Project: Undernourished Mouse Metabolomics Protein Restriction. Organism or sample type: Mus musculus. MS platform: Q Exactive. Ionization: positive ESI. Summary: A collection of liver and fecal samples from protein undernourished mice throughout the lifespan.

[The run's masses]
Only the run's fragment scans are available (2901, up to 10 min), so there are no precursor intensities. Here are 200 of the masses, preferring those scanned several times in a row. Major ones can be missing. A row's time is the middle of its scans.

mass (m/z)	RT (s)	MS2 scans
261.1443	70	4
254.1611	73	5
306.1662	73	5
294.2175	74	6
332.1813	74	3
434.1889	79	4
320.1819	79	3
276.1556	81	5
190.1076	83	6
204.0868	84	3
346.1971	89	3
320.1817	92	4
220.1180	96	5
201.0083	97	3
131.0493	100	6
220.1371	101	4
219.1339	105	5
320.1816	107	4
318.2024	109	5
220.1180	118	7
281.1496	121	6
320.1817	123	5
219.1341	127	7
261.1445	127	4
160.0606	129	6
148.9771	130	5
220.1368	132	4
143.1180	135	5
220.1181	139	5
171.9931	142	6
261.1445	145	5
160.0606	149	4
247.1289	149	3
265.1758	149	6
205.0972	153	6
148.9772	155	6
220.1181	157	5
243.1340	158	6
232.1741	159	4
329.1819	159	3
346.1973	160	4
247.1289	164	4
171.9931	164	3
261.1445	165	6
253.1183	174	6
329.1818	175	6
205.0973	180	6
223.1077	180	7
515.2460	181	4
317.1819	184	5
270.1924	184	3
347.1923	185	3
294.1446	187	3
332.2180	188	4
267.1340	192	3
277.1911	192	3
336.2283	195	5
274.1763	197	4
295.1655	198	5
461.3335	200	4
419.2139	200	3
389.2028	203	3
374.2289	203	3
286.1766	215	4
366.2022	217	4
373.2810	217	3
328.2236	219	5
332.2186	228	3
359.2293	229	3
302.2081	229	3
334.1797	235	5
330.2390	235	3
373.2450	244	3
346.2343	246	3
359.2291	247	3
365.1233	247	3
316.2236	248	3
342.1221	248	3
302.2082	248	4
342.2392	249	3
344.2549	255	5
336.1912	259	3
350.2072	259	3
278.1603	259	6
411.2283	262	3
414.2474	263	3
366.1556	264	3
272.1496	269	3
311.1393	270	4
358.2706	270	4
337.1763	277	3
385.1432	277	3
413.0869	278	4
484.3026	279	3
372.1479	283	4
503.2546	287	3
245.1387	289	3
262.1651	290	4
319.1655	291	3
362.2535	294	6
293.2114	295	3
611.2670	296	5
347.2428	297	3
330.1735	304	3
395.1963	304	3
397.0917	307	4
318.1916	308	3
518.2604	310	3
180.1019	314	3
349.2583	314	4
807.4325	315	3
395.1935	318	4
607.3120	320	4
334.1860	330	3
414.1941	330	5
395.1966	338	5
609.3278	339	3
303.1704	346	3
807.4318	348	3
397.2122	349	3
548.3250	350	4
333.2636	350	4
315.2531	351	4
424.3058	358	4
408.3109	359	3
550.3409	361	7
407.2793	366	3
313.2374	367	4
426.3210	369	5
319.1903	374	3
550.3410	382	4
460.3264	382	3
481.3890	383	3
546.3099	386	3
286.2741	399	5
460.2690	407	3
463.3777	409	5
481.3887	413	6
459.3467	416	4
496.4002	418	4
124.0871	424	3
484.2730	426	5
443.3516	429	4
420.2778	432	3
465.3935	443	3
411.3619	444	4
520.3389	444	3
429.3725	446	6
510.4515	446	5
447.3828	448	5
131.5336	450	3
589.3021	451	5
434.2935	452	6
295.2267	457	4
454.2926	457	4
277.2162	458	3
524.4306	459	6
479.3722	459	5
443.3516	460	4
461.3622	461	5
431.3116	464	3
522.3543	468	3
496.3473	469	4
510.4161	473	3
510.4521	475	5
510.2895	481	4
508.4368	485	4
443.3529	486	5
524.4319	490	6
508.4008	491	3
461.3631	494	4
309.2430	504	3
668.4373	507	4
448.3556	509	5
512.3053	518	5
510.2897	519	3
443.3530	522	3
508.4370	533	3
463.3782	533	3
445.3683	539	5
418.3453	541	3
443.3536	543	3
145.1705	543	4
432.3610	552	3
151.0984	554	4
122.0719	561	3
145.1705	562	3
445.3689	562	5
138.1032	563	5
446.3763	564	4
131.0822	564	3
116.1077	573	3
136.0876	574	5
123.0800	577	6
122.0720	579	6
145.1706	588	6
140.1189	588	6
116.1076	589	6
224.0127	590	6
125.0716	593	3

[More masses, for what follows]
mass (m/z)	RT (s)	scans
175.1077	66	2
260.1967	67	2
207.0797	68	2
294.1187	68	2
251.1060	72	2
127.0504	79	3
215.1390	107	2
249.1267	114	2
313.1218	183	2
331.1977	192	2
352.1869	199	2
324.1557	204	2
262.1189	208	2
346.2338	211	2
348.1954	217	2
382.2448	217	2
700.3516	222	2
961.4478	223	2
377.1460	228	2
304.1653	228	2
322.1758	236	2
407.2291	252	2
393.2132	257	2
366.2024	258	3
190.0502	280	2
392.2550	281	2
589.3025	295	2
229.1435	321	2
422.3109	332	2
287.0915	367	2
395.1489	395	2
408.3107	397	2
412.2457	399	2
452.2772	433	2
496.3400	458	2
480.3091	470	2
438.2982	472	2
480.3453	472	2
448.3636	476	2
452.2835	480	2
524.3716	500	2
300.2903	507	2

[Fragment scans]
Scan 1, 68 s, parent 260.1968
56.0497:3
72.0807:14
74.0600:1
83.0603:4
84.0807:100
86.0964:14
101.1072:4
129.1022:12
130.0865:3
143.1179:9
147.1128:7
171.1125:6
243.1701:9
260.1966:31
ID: [M+H]+, C12H25N3O3, CC(C)CC(NC(=O)C(N)CCCCN)C(=O)O, H-Lys-Leu-OH [level 2] The spectrum does not separate it from Lysyl-Isoleucine (CCC(C)C(NC(=O)C(N)CCCCN)C(=O)O). Compound class: Carboxylic acids and derivatives.
Annotated peaks: 260.1966 = precursor; 243.1701 = C12H23N2O3+ (loss of NH3); 147.1128 = C6H15N2O2+; 130.0865 = C6H12NO2+; 129.1022 = C6H13N2O+; 101.1072 = C5H13N2+; 86.0964 = C5H12N+; 84.0807 = C5H10N+; 56.0497 = C3H6N+

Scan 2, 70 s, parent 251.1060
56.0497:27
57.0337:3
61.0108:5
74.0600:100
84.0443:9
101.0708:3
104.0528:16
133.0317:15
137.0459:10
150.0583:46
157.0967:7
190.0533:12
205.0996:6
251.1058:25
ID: Thr-Met, C9H18N2O4S, [M+H]+, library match (level 2). SMILES CSCCC(NC(=O)C(N)C(C)O)C(=O)O. Belongs to Organic acids and derivatives > Carboxylic acids and derivatives.
Annotated peaks: 251.1058 = precursor; 205.0996 = C8H17N2O2S+ (loss of CH2O2); 190.0533 = C7H12NO3S+ (loss of C2H7NO); 157.0967 = C7H13N2O2+ (loss of C2H6O2S); 150.0583 = C5H12NO2S+ (*NC(CCSC)C(=O)O); 133.0317 = C5H9O2S+ (*C(CCSC)C(=O)O); 104.0528 = C4H10NS+; 101.0708 = C4H9N2O+; 84.0443 = C4H6NO+; 74.0600 = C3H8NO+; 61.0108 = C2H5S+; 57.0337 = C3H5O+; 56.0497 = C3H6N+

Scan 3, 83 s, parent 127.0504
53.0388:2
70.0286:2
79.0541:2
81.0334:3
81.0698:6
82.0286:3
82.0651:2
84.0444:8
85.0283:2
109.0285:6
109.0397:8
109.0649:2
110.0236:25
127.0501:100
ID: Tentative: Thymine (C5H6N2O2, [M+H]+), Cc1c[nH]c(=O)[nH]c1=O, or a close isomer. Compound class: Organoheterocyclic compounds > Diazines.
Annotated peaks: 127.0501 = precursor; 110.0236 = C5H4NO2+ (loss of NH3); 109.0397 = C5H5N2O+ (loss of H2O); 84.0444 = C4H6NO+ (loss of HNCO); 82.0286 = C4H4NO+ (loss of CH3NO)

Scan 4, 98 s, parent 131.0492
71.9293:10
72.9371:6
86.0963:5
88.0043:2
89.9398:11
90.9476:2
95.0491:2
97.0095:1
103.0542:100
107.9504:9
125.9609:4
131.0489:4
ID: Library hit: Cinnamic acid; C9H8O2; [M+H-H2O]+; c1(C=CC(=O)O)ccccc1. No standard was run, so an isomer is possible. Belongs to Phenylpropanoids and polyketides / Cinnamic acids and derivatives.
Annotated peaks: 131.0489 = precursor; 103.0542 = C8H7+ (loss of CO)

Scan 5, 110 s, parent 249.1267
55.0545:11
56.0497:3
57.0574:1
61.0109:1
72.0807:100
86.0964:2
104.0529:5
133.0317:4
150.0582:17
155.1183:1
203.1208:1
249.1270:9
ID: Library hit: CSCCC(NC(=O)C(N)C(C)C)C(=O)O; C10H20N2O3S; [M+H]+. Compound class: Organic acids and derivatives > Carboxylic acids and derivatives.
Annotated peaks: 249.1270 = precursor; 203.1208 = C9H19N2OS+ (loss of CH2O2); 155.1183 = C8H15N2O+ (loss of C2H6O2S); 150.0582 = C5H12NO2S+ (*NC(CCSC)C(=O)O); 133.0317 = C5H9O2S+ (*C(CCSC)C(=O)O); 104.0529 = C4H10NS+; 86.0964 = C5H12N+; 72.0807 = C4H10N+ valine immonium; 56.0497 = C3H6N+; 55.0545 = C4H7+

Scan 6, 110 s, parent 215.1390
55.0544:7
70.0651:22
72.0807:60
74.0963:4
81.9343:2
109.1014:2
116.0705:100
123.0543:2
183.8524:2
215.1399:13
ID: Likely Valylproline, CC(C)C(N)C(=O)N1CCCC1C(=O)O or a close isomer (C10H18N2O3, [M+H]+). Class: Carboxylic acids and derivatives.
Annotated peaks: 215.1399 = precursor; 116.0705 = C5H10NO2+ (loss of C5H9NO); 74.0963 = C4H12N+; 72.0807 = C4H10N+; 70.0651 = C4H8N+; 55.0544 = C4H7+

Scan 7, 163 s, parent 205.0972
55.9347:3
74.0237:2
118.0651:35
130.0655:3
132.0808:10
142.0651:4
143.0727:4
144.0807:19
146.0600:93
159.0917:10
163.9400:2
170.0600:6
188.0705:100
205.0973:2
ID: Level 2: Tryptophan | C11H12N2O2 | [M+H]+ | NC(Cc1c[nH]c2ccccc12)C(=O)O. (Indoles and derivatives).
Annotated peaks: 205.0973 = precursor; 188.0705 = C11H10NO2+ (loss of NH3); 170.0600 = C11H8NO+ (loss of H2O + NH3); 159.0917 = C10H11N2+ tryptophan immonium; 146.0600 = C9H8NO+ (loss of C2H5NO); 144.0807 = C10H10N+ (loss of CH3NO2); 142.0651 = C10H8N+ (loss of CH5NO2); 132.0808 = C9H10N+ (*Cc1c[nH]c2ccccc12); 130.0655 = C9H8N+ indolylmethyl (quinolinium); 118.0651 = C8H8N+ (*c1c[nH]c2ccccc12); 74.0237 = C2H4NO2+

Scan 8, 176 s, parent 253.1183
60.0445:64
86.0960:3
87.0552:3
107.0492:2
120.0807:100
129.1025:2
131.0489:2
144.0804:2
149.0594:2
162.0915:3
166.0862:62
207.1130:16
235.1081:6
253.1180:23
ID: Formula C12H16N2O4, ion [M+H]+. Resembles Ser-phe (NC(CO)C(=O)NC(Cc1ccccc1)C(=O)O) but not peak for peak; possibly an isomer. Class: Organic acids and derivatives > Carboxylic acids and derivatives.
Annotated peaks: 253.1180 = precursor; 235.1081 = C12H15N2O3+ (loss of H2O); 207.1130 = C11H15N2O2+ (loss of CH2O2); 166.0862 = C9H12NO2+ (loss of C3H5NO2); 162.0915 = C10H12NO+ (loss of C2H5NO3); 149.0594 = C9H9O2+; 144.0804 = C10H10N+; 131.0489 = C9H7O+; 129.1025 = C6H13N2O+; 120.0807 = C8H10N+; 87.0552 = C3H7N2O+; 86.0960 = C5H12N+; 60.0445 = C2H6NO+

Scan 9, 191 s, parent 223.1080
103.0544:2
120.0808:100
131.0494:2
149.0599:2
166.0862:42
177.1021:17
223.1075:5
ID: [M+H]+ of Glycyl-L-phenylalanine (C11H14N2O3); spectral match. NCC(=O)NC(Cc1ccccc1)C(=O)O. (Organic acids and derivatives > Carboxylic acids and derivatives).
Annotated peaks: 223.1075 = precursor; 177.1021 = C10H13N2O+ (loss of CH2O2); 166.0862 = C9H12NO2+ (*NC(Cc1ccccc1)C(=O)O); 149.0599 = C9H9O2+ (*C(Cc1ccccc1)C(=O)O); 131.0494 = C9H7O+ (loss of C2H8N2O2); 120.0808 = C8H10N+ phenylalanine immonium; 103.0544 = C8H7+

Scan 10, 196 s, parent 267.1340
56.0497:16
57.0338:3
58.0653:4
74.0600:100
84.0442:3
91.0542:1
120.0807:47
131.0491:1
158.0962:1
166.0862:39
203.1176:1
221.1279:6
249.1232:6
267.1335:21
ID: Level 2: H-Thr-Phe-OH | C13H18N2O4 | [M+H]+ | O=C(NC(Cc1ccccc1)C(=O)O)C(N)C(C)O. (Organic acids and derivatives > Carboxylic acids and derivatives).
Annotated peaks: 267.1335 = precursor; 249.1232 = C13H17N2O3+ (loss of H2O); 221.1279 = C12H17N2O2+ (loss of CH2O2); 203.1176 = C12H15N2O+ (loss of CH2O2 + H2O); 166.0862 = C9H12NO2+ (*NC(Cc1ccccc1)C(=O)O); 158.0962 = C11H12N+; 131.0491 = C9H7O+; 120.0807 = C8H10N+ phenylalanine immonium; 91.0542 = C7H7+ benzyl/tropylium; 84.0442 = C4H6NO+; 74.0600 = C3H8NO+; 58.0653 = C3H8N+; 57.0338 = C3H5O+; 56.0497 = C3H6N+

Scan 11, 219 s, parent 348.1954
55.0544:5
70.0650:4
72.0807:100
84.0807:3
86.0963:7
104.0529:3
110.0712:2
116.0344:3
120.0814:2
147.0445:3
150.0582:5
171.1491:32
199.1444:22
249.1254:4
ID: [M+H]+ of C15H29N3O4S; a weak lead is Val-Val-Met, CSCCC(NC(=O)C(NC(=O)C(N)C(C)C)C(C)C)C(=O)O or something close to it.
Annotated peaks: 199.1444 = C10H19N2O2+; 171.1491 = C9H19N2O+; 150.0582 = C5H12NO2S+; 86.0963 = C5H12N+; 72.0807 = C4H10N+; 70.0650 = C4H8N+; 55.0544 = C4H7+

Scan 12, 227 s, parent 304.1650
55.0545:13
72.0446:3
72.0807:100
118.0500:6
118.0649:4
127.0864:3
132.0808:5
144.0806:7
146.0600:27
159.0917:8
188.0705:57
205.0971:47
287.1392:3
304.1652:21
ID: Putatively Val-trp (C16H21N3O3, [M+H]+): CC(C)C(N)C(=O)NC(Cc1c[nH]c2ccccc12)C(=O)O A positional isomer or stereoisomer could give the same spectrum. (Carboxylic acids and derivatives).
Annotated peaks: 304.1652 = precursor; 287.1392 = C16H19N2O3+ (loss of NH3); 205.0971 = C11H13N2O2+ (*NC(Cc1c[nH]c2ccccc12)C(=O)O); 188.0705 = C11H10NO2+ (*C(Cc1c[nH]c2ccccc12)C(=O)O); 159.0917 = C10H11N2+ tryptophan immonium; 146.0600 = C9H8NO+; 144.0806 = C10H10N+; 132.0808 = C9H10N+ (*Cc1c[nH]c2ccccc12); 127.0864 = C6H11N2O+; 72.0807 = C4H10N+ valine immonium; 55.0545 = C4H7+

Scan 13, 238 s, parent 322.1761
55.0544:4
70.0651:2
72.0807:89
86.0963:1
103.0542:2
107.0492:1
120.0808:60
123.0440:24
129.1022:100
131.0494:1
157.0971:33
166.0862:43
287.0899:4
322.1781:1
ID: [M+H]+ of C16H23N3O4; a weak lead is Val-Gly-Phe, CC(C)C(N)C(=O)NCC(=O)NC(Cc1ccccc1)C(=O)O or something close to it. Class: Polypeptides.
Annotated peaks: 322.1781 = precursor; 166.0862 = C9H12NO2+; 157.0971 = C7H13N2O2+; 129.1022 = C6H13N2O+; 123.0440 = C7H7O2+; 120.0808 = C8H10N+; 72.0807 = C4H10N+

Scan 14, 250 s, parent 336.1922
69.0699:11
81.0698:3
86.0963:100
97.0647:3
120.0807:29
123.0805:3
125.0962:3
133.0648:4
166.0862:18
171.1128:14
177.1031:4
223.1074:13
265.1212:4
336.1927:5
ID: [M+H]+ of C17H25N3O4; a weak lead is Ile-Gly-Phe, CCC(C)C(N)C(=O)NCC(=O)NC(Cc1ccccc1)C(=O)O or something close to it. Class: Polypeptides.
Annotated peaks: 336.1927 = precursor; 223.1074 = C11H15N2O3+; 177.1031 = C10H13N2O+; 171.1128 = C8H15N2O2+; 166.0862 = C9H12NO2+; 133.0648 = C9H9O+; 120.0807 = C8H10N+; 86.0963 = C5H12N+; 69.0699 = C5H9+

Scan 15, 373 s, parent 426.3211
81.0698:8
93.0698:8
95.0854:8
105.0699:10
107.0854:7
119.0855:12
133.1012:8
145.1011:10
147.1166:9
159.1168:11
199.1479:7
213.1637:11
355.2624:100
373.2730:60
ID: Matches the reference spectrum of cholic acid. Formula C24H40O5, ion [M+NH4]+, structure C1CC2C3C(O)CC4CC(O)CCC4(C)C3CC(O)C2(C)C1C(C)CCC(=O)O. Stereochemistry is not determined. (Steroids and steroid derivatives).
Annotated peaks: 373.2730 = C24H37O3+ (loss of 2 H2O + NH3); 355.2624 = C24H35O2+; 213.1637 = C16H21+; 199.1479 = C15H19+; 159.1168 = C12H15+; 147.1166 = C11H15+; 145.1011 = C11H13+; 133.1012 = C10H13+; 119.0855 = C9H11+; 107.0854 = C8H11+; 105.0699 = C8H9+; 95.0854 = C7H11+; 93.0698 = C7H9+; 81.0698 = C6H9+

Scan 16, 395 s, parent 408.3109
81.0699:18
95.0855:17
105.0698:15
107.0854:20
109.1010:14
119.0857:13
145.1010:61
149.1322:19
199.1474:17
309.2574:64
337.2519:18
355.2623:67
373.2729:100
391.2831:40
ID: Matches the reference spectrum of 12-Ketolithocholic acid. Formula C24H38O4, ion [M+NH4]+, structure CC(CCC(=O)O)C1CCC2C3CCC4CC(O)CCC4(C)C3CC(=O)C12C. Compound class: Lipids and lipid-like molecules > Steroids and steroid derivatives.
Annotated peaks: 391.2831 = C24H39O4+ (loss of NH3); 373.2729 = C24H37O3+ (loss of H2O + NH3); 355.2623 = C24H35O2+ (loss of 2 H2O + NH3); 337.2519 = C24H33O+; 309.2574 = C23H33+; 199.1474 = C15H19+; 149.1322 = C11H17+; 145.1010 = C11H13+; 119.0857 = C9H11+; 109.1010 = C8H13+; 107.0854 = C8H11+; 105.0698 = C8H9+; 95.0855 = C7H11+; 81.0699 = C6H9+

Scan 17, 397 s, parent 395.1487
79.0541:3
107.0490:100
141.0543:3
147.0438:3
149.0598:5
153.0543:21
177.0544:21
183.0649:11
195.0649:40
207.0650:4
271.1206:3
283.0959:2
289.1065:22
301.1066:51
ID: Tentatively COc1cc(O)c(Cc2ccccc2O)c(O)c1C(=O)CCc1ccc(O)cc1 (C23H22O6, [M+H]+). Class: Diarylheptanoids.
Possible structures for C23H22O6 [M+H]+ (probability): COc1cc(O)c(Cc2ccccc2O)c(O)c1C(=O)CCc1ccc(O)cc1 0.60; not listed 0.40
Annotated peaks: 301.1066 = C17H17O5+ (loss of C6H6O); 289.1065 = C16H17O5+; 195.0649 = C10H11O4+; 183.0649 = C9H11O4+; 177.0544 = C10H9O3+; 153.0543 = C8H9O3+; 149.0598 = C9H9O2+; 107.0490 = C7H7O+

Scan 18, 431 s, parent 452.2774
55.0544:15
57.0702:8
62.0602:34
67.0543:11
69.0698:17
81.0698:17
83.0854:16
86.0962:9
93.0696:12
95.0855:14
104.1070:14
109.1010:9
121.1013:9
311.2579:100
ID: LPE 16:1, C21H42NO7P, [M+H]+; lysophosphatidylethanolamine by its class-specific fragments.
Annotated peaks: 311.2579 = C19H35O3+; 121.1013 = C9H13+; 109.1010 = C8H13+; 95.0855 = C7H11+; 93.0696 = C7H9+; 83.0854 = C6H11+; 81.0698 = C6H9+; 69.0698 = C5H9+; 67.0543 = C5H7+; 62.0602 = C2H8NO+; 57.0702 = C4H9+; 55.0544 = C4H7+

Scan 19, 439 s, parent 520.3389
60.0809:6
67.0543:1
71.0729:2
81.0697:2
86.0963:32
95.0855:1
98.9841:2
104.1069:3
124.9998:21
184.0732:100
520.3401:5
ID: Fragments are those of a lysophosphatidylcholine. Mass fits LPC 18:2, C26H50NO7P, as [M+H]+. Double-bond position and branching are not determined.
Annotated peaks: 520.3401 = precursor; 184.0732 = C5H15NO4P+; 124.9998 = C2H6O4P+; 86.0963 = C5H12N+; 60.0809 = C3H10N+

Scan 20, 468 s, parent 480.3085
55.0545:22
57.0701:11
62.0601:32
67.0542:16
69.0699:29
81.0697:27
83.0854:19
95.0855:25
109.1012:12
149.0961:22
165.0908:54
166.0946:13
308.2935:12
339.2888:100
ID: [M+H]+ of LPE 18:1, C23H46NO7P (rule-based lipid annotation). The chain is known only by its carbons and double bonds.
Annotated peaks: 339.2888 = C21H39O3+; 308.2935 = C20H38NO+; 165.0908 = C10H13O2+; 149.0961 = C10H13O+; 109.1012 = C8H13+; 95.0855 = C7H11+; 83.0854 = C6H11+; 81.0697 = C6H9+; 69.0699 = C5H9+; 67.0542 = C5H7+; 62.0601 = C2H8NO+; 57.0701 = C4H9+; 55.0545 = C4H7+

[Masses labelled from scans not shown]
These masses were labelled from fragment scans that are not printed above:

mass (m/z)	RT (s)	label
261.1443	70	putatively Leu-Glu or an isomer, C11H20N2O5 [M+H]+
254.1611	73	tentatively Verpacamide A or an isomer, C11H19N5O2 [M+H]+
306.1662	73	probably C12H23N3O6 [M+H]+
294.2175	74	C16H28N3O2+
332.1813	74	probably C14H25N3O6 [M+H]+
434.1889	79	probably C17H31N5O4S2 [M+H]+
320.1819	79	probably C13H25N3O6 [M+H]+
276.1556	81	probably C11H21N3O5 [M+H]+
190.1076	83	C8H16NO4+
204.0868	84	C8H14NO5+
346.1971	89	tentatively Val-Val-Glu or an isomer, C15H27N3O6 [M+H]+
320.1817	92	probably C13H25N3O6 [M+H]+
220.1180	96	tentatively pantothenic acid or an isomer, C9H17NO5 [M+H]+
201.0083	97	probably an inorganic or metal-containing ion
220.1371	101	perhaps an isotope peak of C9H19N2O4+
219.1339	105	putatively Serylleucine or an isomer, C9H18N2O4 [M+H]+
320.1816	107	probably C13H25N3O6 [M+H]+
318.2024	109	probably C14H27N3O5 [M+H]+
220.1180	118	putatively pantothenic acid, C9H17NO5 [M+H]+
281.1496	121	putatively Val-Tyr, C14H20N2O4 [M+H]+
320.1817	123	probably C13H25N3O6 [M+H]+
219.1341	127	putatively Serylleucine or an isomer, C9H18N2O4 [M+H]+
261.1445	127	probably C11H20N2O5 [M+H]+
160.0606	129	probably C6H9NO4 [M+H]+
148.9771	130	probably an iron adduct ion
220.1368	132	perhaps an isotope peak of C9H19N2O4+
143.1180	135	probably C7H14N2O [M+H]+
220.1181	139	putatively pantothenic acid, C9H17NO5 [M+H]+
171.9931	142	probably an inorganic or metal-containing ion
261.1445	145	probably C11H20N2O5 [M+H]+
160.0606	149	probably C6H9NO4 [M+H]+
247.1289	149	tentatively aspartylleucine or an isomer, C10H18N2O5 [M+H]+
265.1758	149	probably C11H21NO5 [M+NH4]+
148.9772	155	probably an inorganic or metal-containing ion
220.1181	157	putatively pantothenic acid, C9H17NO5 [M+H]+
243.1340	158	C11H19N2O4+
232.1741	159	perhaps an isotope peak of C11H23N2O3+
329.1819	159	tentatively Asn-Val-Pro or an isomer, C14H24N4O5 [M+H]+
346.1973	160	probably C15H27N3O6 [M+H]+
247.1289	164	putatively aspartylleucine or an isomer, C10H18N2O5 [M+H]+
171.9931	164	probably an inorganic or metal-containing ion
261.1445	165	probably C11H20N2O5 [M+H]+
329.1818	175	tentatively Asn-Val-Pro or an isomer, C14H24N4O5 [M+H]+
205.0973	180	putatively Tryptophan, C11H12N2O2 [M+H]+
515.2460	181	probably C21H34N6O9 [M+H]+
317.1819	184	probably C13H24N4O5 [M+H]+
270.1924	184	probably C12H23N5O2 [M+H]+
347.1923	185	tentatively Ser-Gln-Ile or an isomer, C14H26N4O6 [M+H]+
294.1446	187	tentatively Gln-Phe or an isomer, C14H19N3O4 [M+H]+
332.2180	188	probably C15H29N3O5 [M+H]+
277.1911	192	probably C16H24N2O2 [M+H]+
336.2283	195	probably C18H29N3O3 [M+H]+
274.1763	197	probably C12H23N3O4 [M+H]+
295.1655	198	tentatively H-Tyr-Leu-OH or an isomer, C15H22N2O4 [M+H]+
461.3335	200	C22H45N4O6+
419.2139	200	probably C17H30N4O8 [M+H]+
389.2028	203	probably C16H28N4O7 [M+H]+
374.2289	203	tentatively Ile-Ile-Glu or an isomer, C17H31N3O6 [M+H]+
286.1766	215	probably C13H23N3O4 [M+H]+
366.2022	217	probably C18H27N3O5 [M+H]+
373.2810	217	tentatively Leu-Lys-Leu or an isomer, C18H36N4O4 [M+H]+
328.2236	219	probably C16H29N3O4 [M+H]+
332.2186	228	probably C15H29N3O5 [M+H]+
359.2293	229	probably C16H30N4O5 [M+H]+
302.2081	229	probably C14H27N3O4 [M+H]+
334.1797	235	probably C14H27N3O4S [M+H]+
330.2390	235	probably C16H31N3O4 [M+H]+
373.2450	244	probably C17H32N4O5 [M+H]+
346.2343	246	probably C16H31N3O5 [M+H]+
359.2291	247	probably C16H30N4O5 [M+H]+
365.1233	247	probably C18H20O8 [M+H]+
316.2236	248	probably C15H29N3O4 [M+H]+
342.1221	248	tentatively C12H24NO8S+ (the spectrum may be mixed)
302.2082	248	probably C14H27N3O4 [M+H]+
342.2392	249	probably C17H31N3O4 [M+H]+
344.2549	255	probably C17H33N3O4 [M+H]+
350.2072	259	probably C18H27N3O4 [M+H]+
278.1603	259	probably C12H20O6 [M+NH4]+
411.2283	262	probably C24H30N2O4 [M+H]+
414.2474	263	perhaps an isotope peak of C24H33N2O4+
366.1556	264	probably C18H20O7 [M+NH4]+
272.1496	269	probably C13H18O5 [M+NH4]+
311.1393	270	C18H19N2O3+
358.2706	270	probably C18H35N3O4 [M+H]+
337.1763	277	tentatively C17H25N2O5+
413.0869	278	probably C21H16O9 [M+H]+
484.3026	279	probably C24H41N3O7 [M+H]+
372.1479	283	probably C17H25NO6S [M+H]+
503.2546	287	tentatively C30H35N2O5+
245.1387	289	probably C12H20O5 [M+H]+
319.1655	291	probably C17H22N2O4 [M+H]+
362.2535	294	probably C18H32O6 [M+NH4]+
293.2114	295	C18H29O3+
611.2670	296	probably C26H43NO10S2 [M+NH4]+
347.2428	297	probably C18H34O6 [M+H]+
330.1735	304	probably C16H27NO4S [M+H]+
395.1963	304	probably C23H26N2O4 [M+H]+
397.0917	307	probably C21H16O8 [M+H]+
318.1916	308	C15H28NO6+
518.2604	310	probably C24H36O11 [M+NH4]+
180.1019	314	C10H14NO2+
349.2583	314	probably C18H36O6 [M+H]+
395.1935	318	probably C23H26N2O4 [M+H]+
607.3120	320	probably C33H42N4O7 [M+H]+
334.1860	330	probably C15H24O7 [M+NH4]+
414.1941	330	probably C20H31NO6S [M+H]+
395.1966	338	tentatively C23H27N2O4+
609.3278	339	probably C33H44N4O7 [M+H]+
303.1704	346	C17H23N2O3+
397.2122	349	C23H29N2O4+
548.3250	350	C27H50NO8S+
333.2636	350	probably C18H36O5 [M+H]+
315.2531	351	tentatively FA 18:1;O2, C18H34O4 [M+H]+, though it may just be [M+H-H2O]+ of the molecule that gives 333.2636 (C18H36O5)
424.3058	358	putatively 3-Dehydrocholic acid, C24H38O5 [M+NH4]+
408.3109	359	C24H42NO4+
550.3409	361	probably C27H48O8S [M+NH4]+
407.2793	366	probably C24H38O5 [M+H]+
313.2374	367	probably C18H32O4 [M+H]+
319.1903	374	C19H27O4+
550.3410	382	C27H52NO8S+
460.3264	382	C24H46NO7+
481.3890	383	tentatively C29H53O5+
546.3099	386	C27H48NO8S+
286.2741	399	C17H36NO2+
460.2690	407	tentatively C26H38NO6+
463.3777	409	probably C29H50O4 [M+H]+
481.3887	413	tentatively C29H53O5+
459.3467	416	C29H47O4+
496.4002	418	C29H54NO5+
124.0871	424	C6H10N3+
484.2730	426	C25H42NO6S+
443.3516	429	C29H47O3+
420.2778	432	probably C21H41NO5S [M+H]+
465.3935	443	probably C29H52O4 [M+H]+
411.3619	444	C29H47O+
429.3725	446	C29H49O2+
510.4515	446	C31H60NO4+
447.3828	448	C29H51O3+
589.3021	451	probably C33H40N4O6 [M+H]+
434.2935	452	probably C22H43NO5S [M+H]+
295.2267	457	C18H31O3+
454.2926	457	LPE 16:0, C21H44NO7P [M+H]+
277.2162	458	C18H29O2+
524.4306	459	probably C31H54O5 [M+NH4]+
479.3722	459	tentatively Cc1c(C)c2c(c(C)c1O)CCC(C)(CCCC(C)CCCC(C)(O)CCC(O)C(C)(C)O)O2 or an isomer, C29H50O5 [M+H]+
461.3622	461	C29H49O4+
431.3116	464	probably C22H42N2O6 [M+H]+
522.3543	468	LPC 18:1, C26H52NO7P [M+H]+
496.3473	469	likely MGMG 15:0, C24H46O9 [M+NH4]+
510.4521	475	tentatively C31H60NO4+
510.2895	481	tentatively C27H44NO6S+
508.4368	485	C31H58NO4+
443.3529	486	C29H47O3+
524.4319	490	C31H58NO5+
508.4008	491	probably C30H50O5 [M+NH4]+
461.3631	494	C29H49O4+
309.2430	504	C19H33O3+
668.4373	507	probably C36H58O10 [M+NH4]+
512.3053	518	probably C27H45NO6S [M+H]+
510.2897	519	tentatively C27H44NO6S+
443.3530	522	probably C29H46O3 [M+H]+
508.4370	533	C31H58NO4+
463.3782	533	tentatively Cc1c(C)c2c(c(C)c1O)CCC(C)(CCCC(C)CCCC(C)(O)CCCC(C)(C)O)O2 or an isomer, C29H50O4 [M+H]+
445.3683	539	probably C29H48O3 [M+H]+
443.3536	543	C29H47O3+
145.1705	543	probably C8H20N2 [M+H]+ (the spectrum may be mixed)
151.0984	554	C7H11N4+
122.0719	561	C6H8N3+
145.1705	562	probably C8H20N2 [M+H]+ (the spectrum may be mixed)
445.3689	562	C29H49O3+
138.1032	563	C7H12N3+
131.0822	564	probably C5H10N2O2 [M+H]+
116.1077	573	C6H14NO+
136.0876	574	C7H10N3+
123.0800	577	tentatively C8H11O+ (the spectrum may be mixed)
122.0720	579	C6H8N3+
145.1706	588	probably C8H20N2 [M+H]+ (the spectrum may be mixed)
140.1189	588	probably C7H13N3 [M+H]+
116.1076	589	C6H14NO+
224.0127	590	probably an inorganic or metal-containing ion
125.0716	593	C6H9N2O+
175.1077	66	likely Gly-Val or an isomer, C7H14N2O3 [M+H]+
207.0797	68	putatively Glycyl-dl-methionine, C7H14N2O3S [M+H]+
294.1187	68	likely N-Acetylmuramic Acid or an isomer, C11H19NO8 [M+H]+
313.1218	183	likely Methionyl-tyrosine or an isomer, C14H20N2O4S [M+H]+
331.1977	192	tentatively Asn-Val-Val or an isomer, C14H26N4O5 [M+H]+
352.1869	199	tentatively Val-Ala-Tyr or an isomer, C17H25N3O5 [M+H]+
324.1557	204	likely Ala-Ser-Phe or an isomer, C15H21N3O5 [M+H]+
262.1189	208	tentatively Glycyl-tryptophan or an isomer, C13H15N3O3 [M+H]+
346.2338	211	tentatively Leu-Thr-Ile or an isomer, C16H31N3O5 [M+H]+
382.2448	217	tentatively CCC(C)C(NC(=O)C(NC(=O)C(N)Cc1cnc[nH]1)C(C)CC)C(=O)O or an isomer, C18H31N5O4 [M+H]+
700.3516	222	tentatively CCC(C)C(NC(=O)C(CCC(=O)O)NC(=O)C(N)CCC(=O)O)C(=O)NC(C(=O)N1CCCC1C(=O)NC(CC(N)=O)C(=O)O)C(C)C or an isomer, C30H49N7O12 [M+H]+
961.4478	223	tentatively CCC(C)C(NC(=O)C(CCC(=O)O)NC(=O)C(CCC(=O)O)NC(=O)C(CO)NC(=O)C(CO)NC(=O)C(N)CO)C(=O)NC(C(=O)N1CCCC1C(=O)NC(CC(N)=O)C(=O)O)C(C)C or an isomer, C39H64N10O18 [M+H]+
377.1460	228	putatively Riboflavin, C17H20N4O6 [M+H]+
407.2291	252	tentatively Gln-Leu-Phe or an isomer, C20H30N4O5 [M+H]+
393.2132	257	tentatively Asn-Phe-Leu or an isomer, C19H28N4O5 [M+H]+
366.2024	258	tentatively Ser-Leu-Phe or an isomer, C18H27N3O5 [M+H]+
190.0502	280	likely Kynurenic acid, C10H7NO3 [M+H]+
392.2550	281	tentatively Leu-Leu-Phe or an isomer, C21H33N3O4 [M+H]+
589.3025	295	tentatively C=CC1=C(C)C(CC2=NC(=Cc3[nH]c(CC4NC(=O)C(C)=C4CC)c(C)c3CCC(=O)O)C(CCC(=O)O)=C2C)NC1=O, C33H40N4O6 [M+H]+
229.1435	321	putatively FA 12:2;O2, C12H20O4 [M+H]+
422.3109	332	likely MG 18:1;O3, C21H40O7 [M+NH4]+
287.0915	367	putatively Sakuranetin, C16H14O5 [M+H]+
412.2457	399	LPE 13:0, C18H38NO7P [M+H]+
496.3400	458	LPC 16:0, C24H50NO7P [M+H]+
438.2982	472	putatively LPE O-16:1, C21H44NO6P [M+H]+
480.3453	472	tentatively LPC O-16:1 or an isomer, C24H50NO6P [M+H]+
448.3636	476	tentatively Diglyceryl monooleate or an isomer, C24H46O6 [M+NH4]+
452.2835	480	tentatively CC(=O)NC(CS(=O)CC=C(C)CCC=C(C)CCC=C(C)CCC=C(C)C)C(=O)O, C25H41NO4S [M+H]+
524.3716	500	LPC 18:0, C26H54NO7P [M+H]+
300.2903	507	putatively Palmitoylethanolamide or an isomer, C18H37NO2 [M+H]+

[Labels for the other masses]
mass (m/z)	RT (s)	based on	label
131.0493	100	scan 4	putatively Cinnamic acid, C9H8O2 [M+H-H2O]+
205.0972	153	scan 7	putatively Tryptophan, C11H12N2O2 [M+H]+
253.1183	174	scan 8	tentatively Ser-phe or an isomer, C12H16N2O4 [M+H]+
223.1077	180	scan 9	putatively Glycyl-L-phenylalanine, C11H14N2O3 [M+H]+
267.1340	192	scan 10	putatively H-Thr-Phe-OH, C13H18N2O4 [M+H]+
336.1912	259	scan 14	tentatively Ile-Gly-Phe or an isomer, C17H25N3O4 [M+H]+
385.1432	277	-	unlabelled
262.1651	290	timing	probably [M+NH4]+ of the molecule that gives 245.1387 (C12H20O5)
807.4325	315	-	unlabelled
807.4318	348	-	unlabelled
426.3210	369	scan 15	putatively cholic acid, C24H40O5 [M+NH4]+
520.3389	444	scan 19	LPC 18:2, C26H50NO7P [M+H]+
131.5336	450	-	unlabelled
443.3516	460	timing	probably [M+H-2H2O]+ of the molecule that gives 479.3722 (C29H50O5)
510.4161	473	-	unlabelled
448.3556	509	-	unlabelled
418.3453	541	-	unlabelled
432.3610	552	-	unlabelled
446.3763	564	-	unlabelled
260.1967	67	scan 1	putatively H-Lys-Leu-OH or an isomer, C12H25N3O3 [M+H]+
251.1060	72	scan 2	putatively Thr-Met, C9H18N2O4S [M+H]+
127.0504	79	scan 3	tentatively Thymine or an isomer, C5H6N2O2 [M+H]+
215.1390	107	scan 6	likely Valylproline or an isomer, C10H18N2O3 [M+H]+
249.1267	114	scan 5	putatively CSCCC(NC(=O)C(N)C(C)C)C(=O)O, C10H20N2O3S [M+H]+
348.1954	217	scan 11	tentatively Val-Val-Met or an isomer, C15H29N3O4S [M+H]+
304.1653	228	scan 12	putatively Val-trp, C16H21N3O3 [M+H]+
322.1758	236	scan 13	tentatively Val-Gly-Phe or an isomer, C16H23N3O4 [M+H]+
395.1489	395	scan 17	tentatively COc1cc(O)c(Cc2ccccc2O)c(O)c1C(=O)CCc1ccc(O)cc1, C23H22O6 [M+H]+
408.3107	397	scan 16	putatively 12-Ketolithocholic acid, C24H38O4 [M+NH4]+
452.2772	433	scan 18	LPE 16:1, C21H42NO7P [M+H]+
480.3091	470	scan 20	LPE 18:1, C23H46NO7P [M+H]+

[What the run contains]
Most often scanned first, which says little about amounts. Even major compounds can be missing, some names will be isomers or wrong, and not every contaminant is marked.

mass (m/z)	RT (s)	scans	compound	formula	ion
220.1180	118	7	putatively pantothenic acid	C9H17NO5	[M+H]+
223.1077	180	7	putatively Glycyl-L-phenylalanine	C11H14N2O3	[M+H]+
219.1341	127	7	putatively Serylleucine or an isomer	C9H18N2O4	[M+H]+
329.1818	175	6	tentatively Asn-Val-Pro or an isomer	C14H24N4O5	[M+H]+
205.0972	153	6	putatively Tryptophan	C11H12N2O2	[M+H]+
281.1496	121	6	putatively Val-Tyr	C14H20N2O4	[M+H]+
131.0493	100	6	putatively Cinnamic acid	C9H8O2	[M+H-H2O]+
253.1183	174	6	tentatively Ser-phe or an isomer	C12H16N2O4	[M+H]+
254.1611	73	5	tentatively Verpacamide A or an isomer	C11H19N5O2	[M+H]+
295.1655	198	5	tentatively H-Tyr-Leu-OH or an isomer	C15H22N2O4	[M+H]+
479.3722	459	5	tentatively Cc1c(C)c2c(c(C)c1O)CCC(C)(CCCC(C)CCCC(C)(O)CCC(O)C(C)(C)O)O2 or an isomer	C29H50O5	[M+H]+
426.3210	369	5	putatively cholic acid	C24H40O5	[M+NH4]+
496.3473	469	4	likely MGMG 15:0	C24H46O9	[M+NH4]+
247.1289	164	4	putatively aspartylleucine or an isomer	C10H18N2O5	[M+H]+
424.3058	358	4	putatively 3-Dehydrocholic acid	C24H38O5	[M+NH4]+
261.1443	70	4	putatively Leu-Glu or an isomer	C11H20N2O5	[M+H]+
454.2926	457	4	LPE 16:0	C21H44NO7P	[M+H]+
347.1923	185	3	tentatively Ser-Gln-Ile or an isomer	C14H26N4O6	[M+H]+
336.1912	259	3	tentatively Ile-Gly-Phe or an isomer	C17H25N3O4	[M+H]+
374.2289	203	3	tentatively Ile-Ile-Glu or an isomer	C17H31N3O6	[M+H]+
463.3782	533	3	tentatively Cc1c(C)c2c(c(C)c1O)CCC(C)(CCCC(C)CCCC(C)(O)CCCC(C)(C)O)O2 or an isomer	C29H50O4	[M+H]+
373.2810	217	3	tentatively Leu-Lys-Leu or an isomer	C18H36N4O4	[M+H]+
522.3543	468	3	LPC 18:1	C26H52NO7P	[M+H]+
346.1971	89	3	tentatively Val-Val-Glu or an isomer	C15H27N3O6	[M+H]+
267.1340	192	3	putatively H-Thr-Phe-OH	C13H18N2O4	[M+H]+
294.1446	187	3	tentatively Gln-Phe or an isomer	C14H19N3O4	[M+H]+
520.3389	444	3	LPC 18:2	C26H50NO7P	[M+H]+
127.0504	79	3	tentatively Thymine or an isomer	C5H6N2O2	[M+H]+
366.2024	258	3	tentatively Ser-Leu-Phe or an isomer	C18H27N3O5	[M+H]+
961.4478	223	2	tentatively CCC(C)C(NC(=O)C(CCC(=O)O)NC(=O)C(CCC(=O)O)NC(=O)C(CO)NC(=O)C(CO)NC(=O)C(N)CO)C(=O)NC(C(=O)N1CCCC1C(=O)NC(CC(N)=O)C(=O)O)C(C)C or an isomer	C39H64N10O18	[M+H]+
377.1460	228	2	putatively Riboflavin	C17H20N4O6	[M+H]+
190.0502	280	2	likely Kynurenic acid	C10H7NO3	[M+H]+
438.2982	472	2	putatively LPE O-16:1	C21H44NO6P	[M+H]+
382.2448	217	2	tentatively CCC(C)C(NC(=O)C(NC(=O)C(N)Cc1cnc[nH]1)C(C)CC)C(=O)O or an isomer	C18H31N5O4	[M+H]+
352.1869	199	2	tentatively Val-Ala-Tyr or an isomer	C17H25N3O5	[M+H]+
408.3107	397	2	putatively 12-Ketolithocholic acid	C24H38O4	[M+NH4]+
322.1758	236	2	tentatively Val-Gly-Phe or an isomer	C16H23N3O4	[M+H]+
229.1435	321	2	putatively FA 12:2;O2	C12H20O4	[M+H]+
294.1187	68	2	likely N-Acetylmuramic Acid or an isomer	C11H19NO8	[M+H]+
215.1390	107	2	likely Valylproline or an isomer	C10H18N2O3	[M+H]+
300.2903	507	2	putatively Palmitoylethanolamide or an isomer	C18H37NO2	[M+H]+
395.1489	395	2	tentatively COc1cc(O)c(Cc2ccccc2O)c(O)c1C(=O)CCc1ccc(O)cc1	C23H22O6	[M+H]+
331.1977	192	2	tentatively Asn-Val-Val or an isomer	C14H26N4O5	[M+H]+
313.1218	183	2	likely Methionyl-tyrosine or an isomer	C14H20N2O4S	[M+H]+
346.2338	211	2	tentatively Leu-Thr-Ile or an isomer	C16H31N3O5	[M+H]+
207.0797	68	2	putatively Glycyl-dl-methionine	C7H14N2O3S	[M+H]+
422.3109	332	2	likely MG 18:1;O3	C21H40O7	[M+NH4]+
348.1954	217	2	tentatively Val-Val-Met or an isomer	C15H29N3O4S	[M+H]+
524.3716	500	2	LPC 18:0	C26H54NO7P	[M+H]+
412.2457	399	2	LPE 13:0	C18H38NO7P	[M+H]+
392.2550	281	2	tentatively Leu-Leu-Phe or an isomer	C21H33N3O4	[M+H]+
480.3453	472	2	tentatively LPC O-16:1 or an isomer	C24H50NO6P	[M+H]+
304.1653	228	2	putatively Val-trp	C16H21N3O3	[M+H]+
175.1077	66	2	likely Gly-Val or an isomer	C7H14N2O3	[M+H]+
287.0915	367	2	putatively Sakuranetin	C16H14O5	[M+H]+
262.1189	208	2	tentatively Glycyl-tryptophan or an isomer	C13H15N3O3	[M+H]+
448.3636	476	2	tentatively Diglyceryl monooleate or an isomer	C24H46O6	[M+NH4]+
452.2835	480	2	tentatively CC(=O)NC(CS(=O)CC=C(C)CCC=C(C)CCC=C(C)CCC=C(C)C)C(=O)O	C25H41NO4S	[M+H]+
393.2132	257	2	tentatively Asn-Phe-Leu or an isomer	C19H28N4O5	[M+H]+
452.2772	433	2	LPE 16:1	C21H42NO7P	[M+H]+
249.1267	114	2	putatively CSCCC(NC(=O)C(N)C(C)C)C(=O)O	C10H20N2O3S	[M+H]+
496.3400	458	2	LPC 16:0	C24H50NO7P	[M+H]+
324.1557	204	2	likely Ala-Ser-Phe or an isomer	C15H21N3O5	[M+H]+
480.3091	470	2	LPE 18:1	C23H46NO7P	[M+H]+
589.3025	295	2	tentatively C=CC1=C(C)C(CC2=NC(=Cc3[nH]c(CC4NC(=O)C(C)=C4CC)c(C)c3CCC(=O)O)C(CCC(=O)O)=C2C)NC1=O	C33H40N4O6	[M+H]+
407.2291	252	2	tentatively Gln-Leu-Phe or an isomer	C20H30N4O5	[M+H]+
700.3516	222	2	tentatively CCC(C)C(NC(=O)C(CCC(=O)O)NC(=O)C(N)CCC(=O)O)C(=O)NC(C(=O)N1CCCC1C(=O)NC(CC(N)=O)C(=O)O)C(C)C or an isomer	C30H49N7O12	[M+H]+
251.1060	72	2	putatively Thr-Met	C9H18N2O4S	[M+H]+
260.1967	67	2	putatively H-Lys-Leu-OH or an isomer	C12H25N3O3	[M+H]+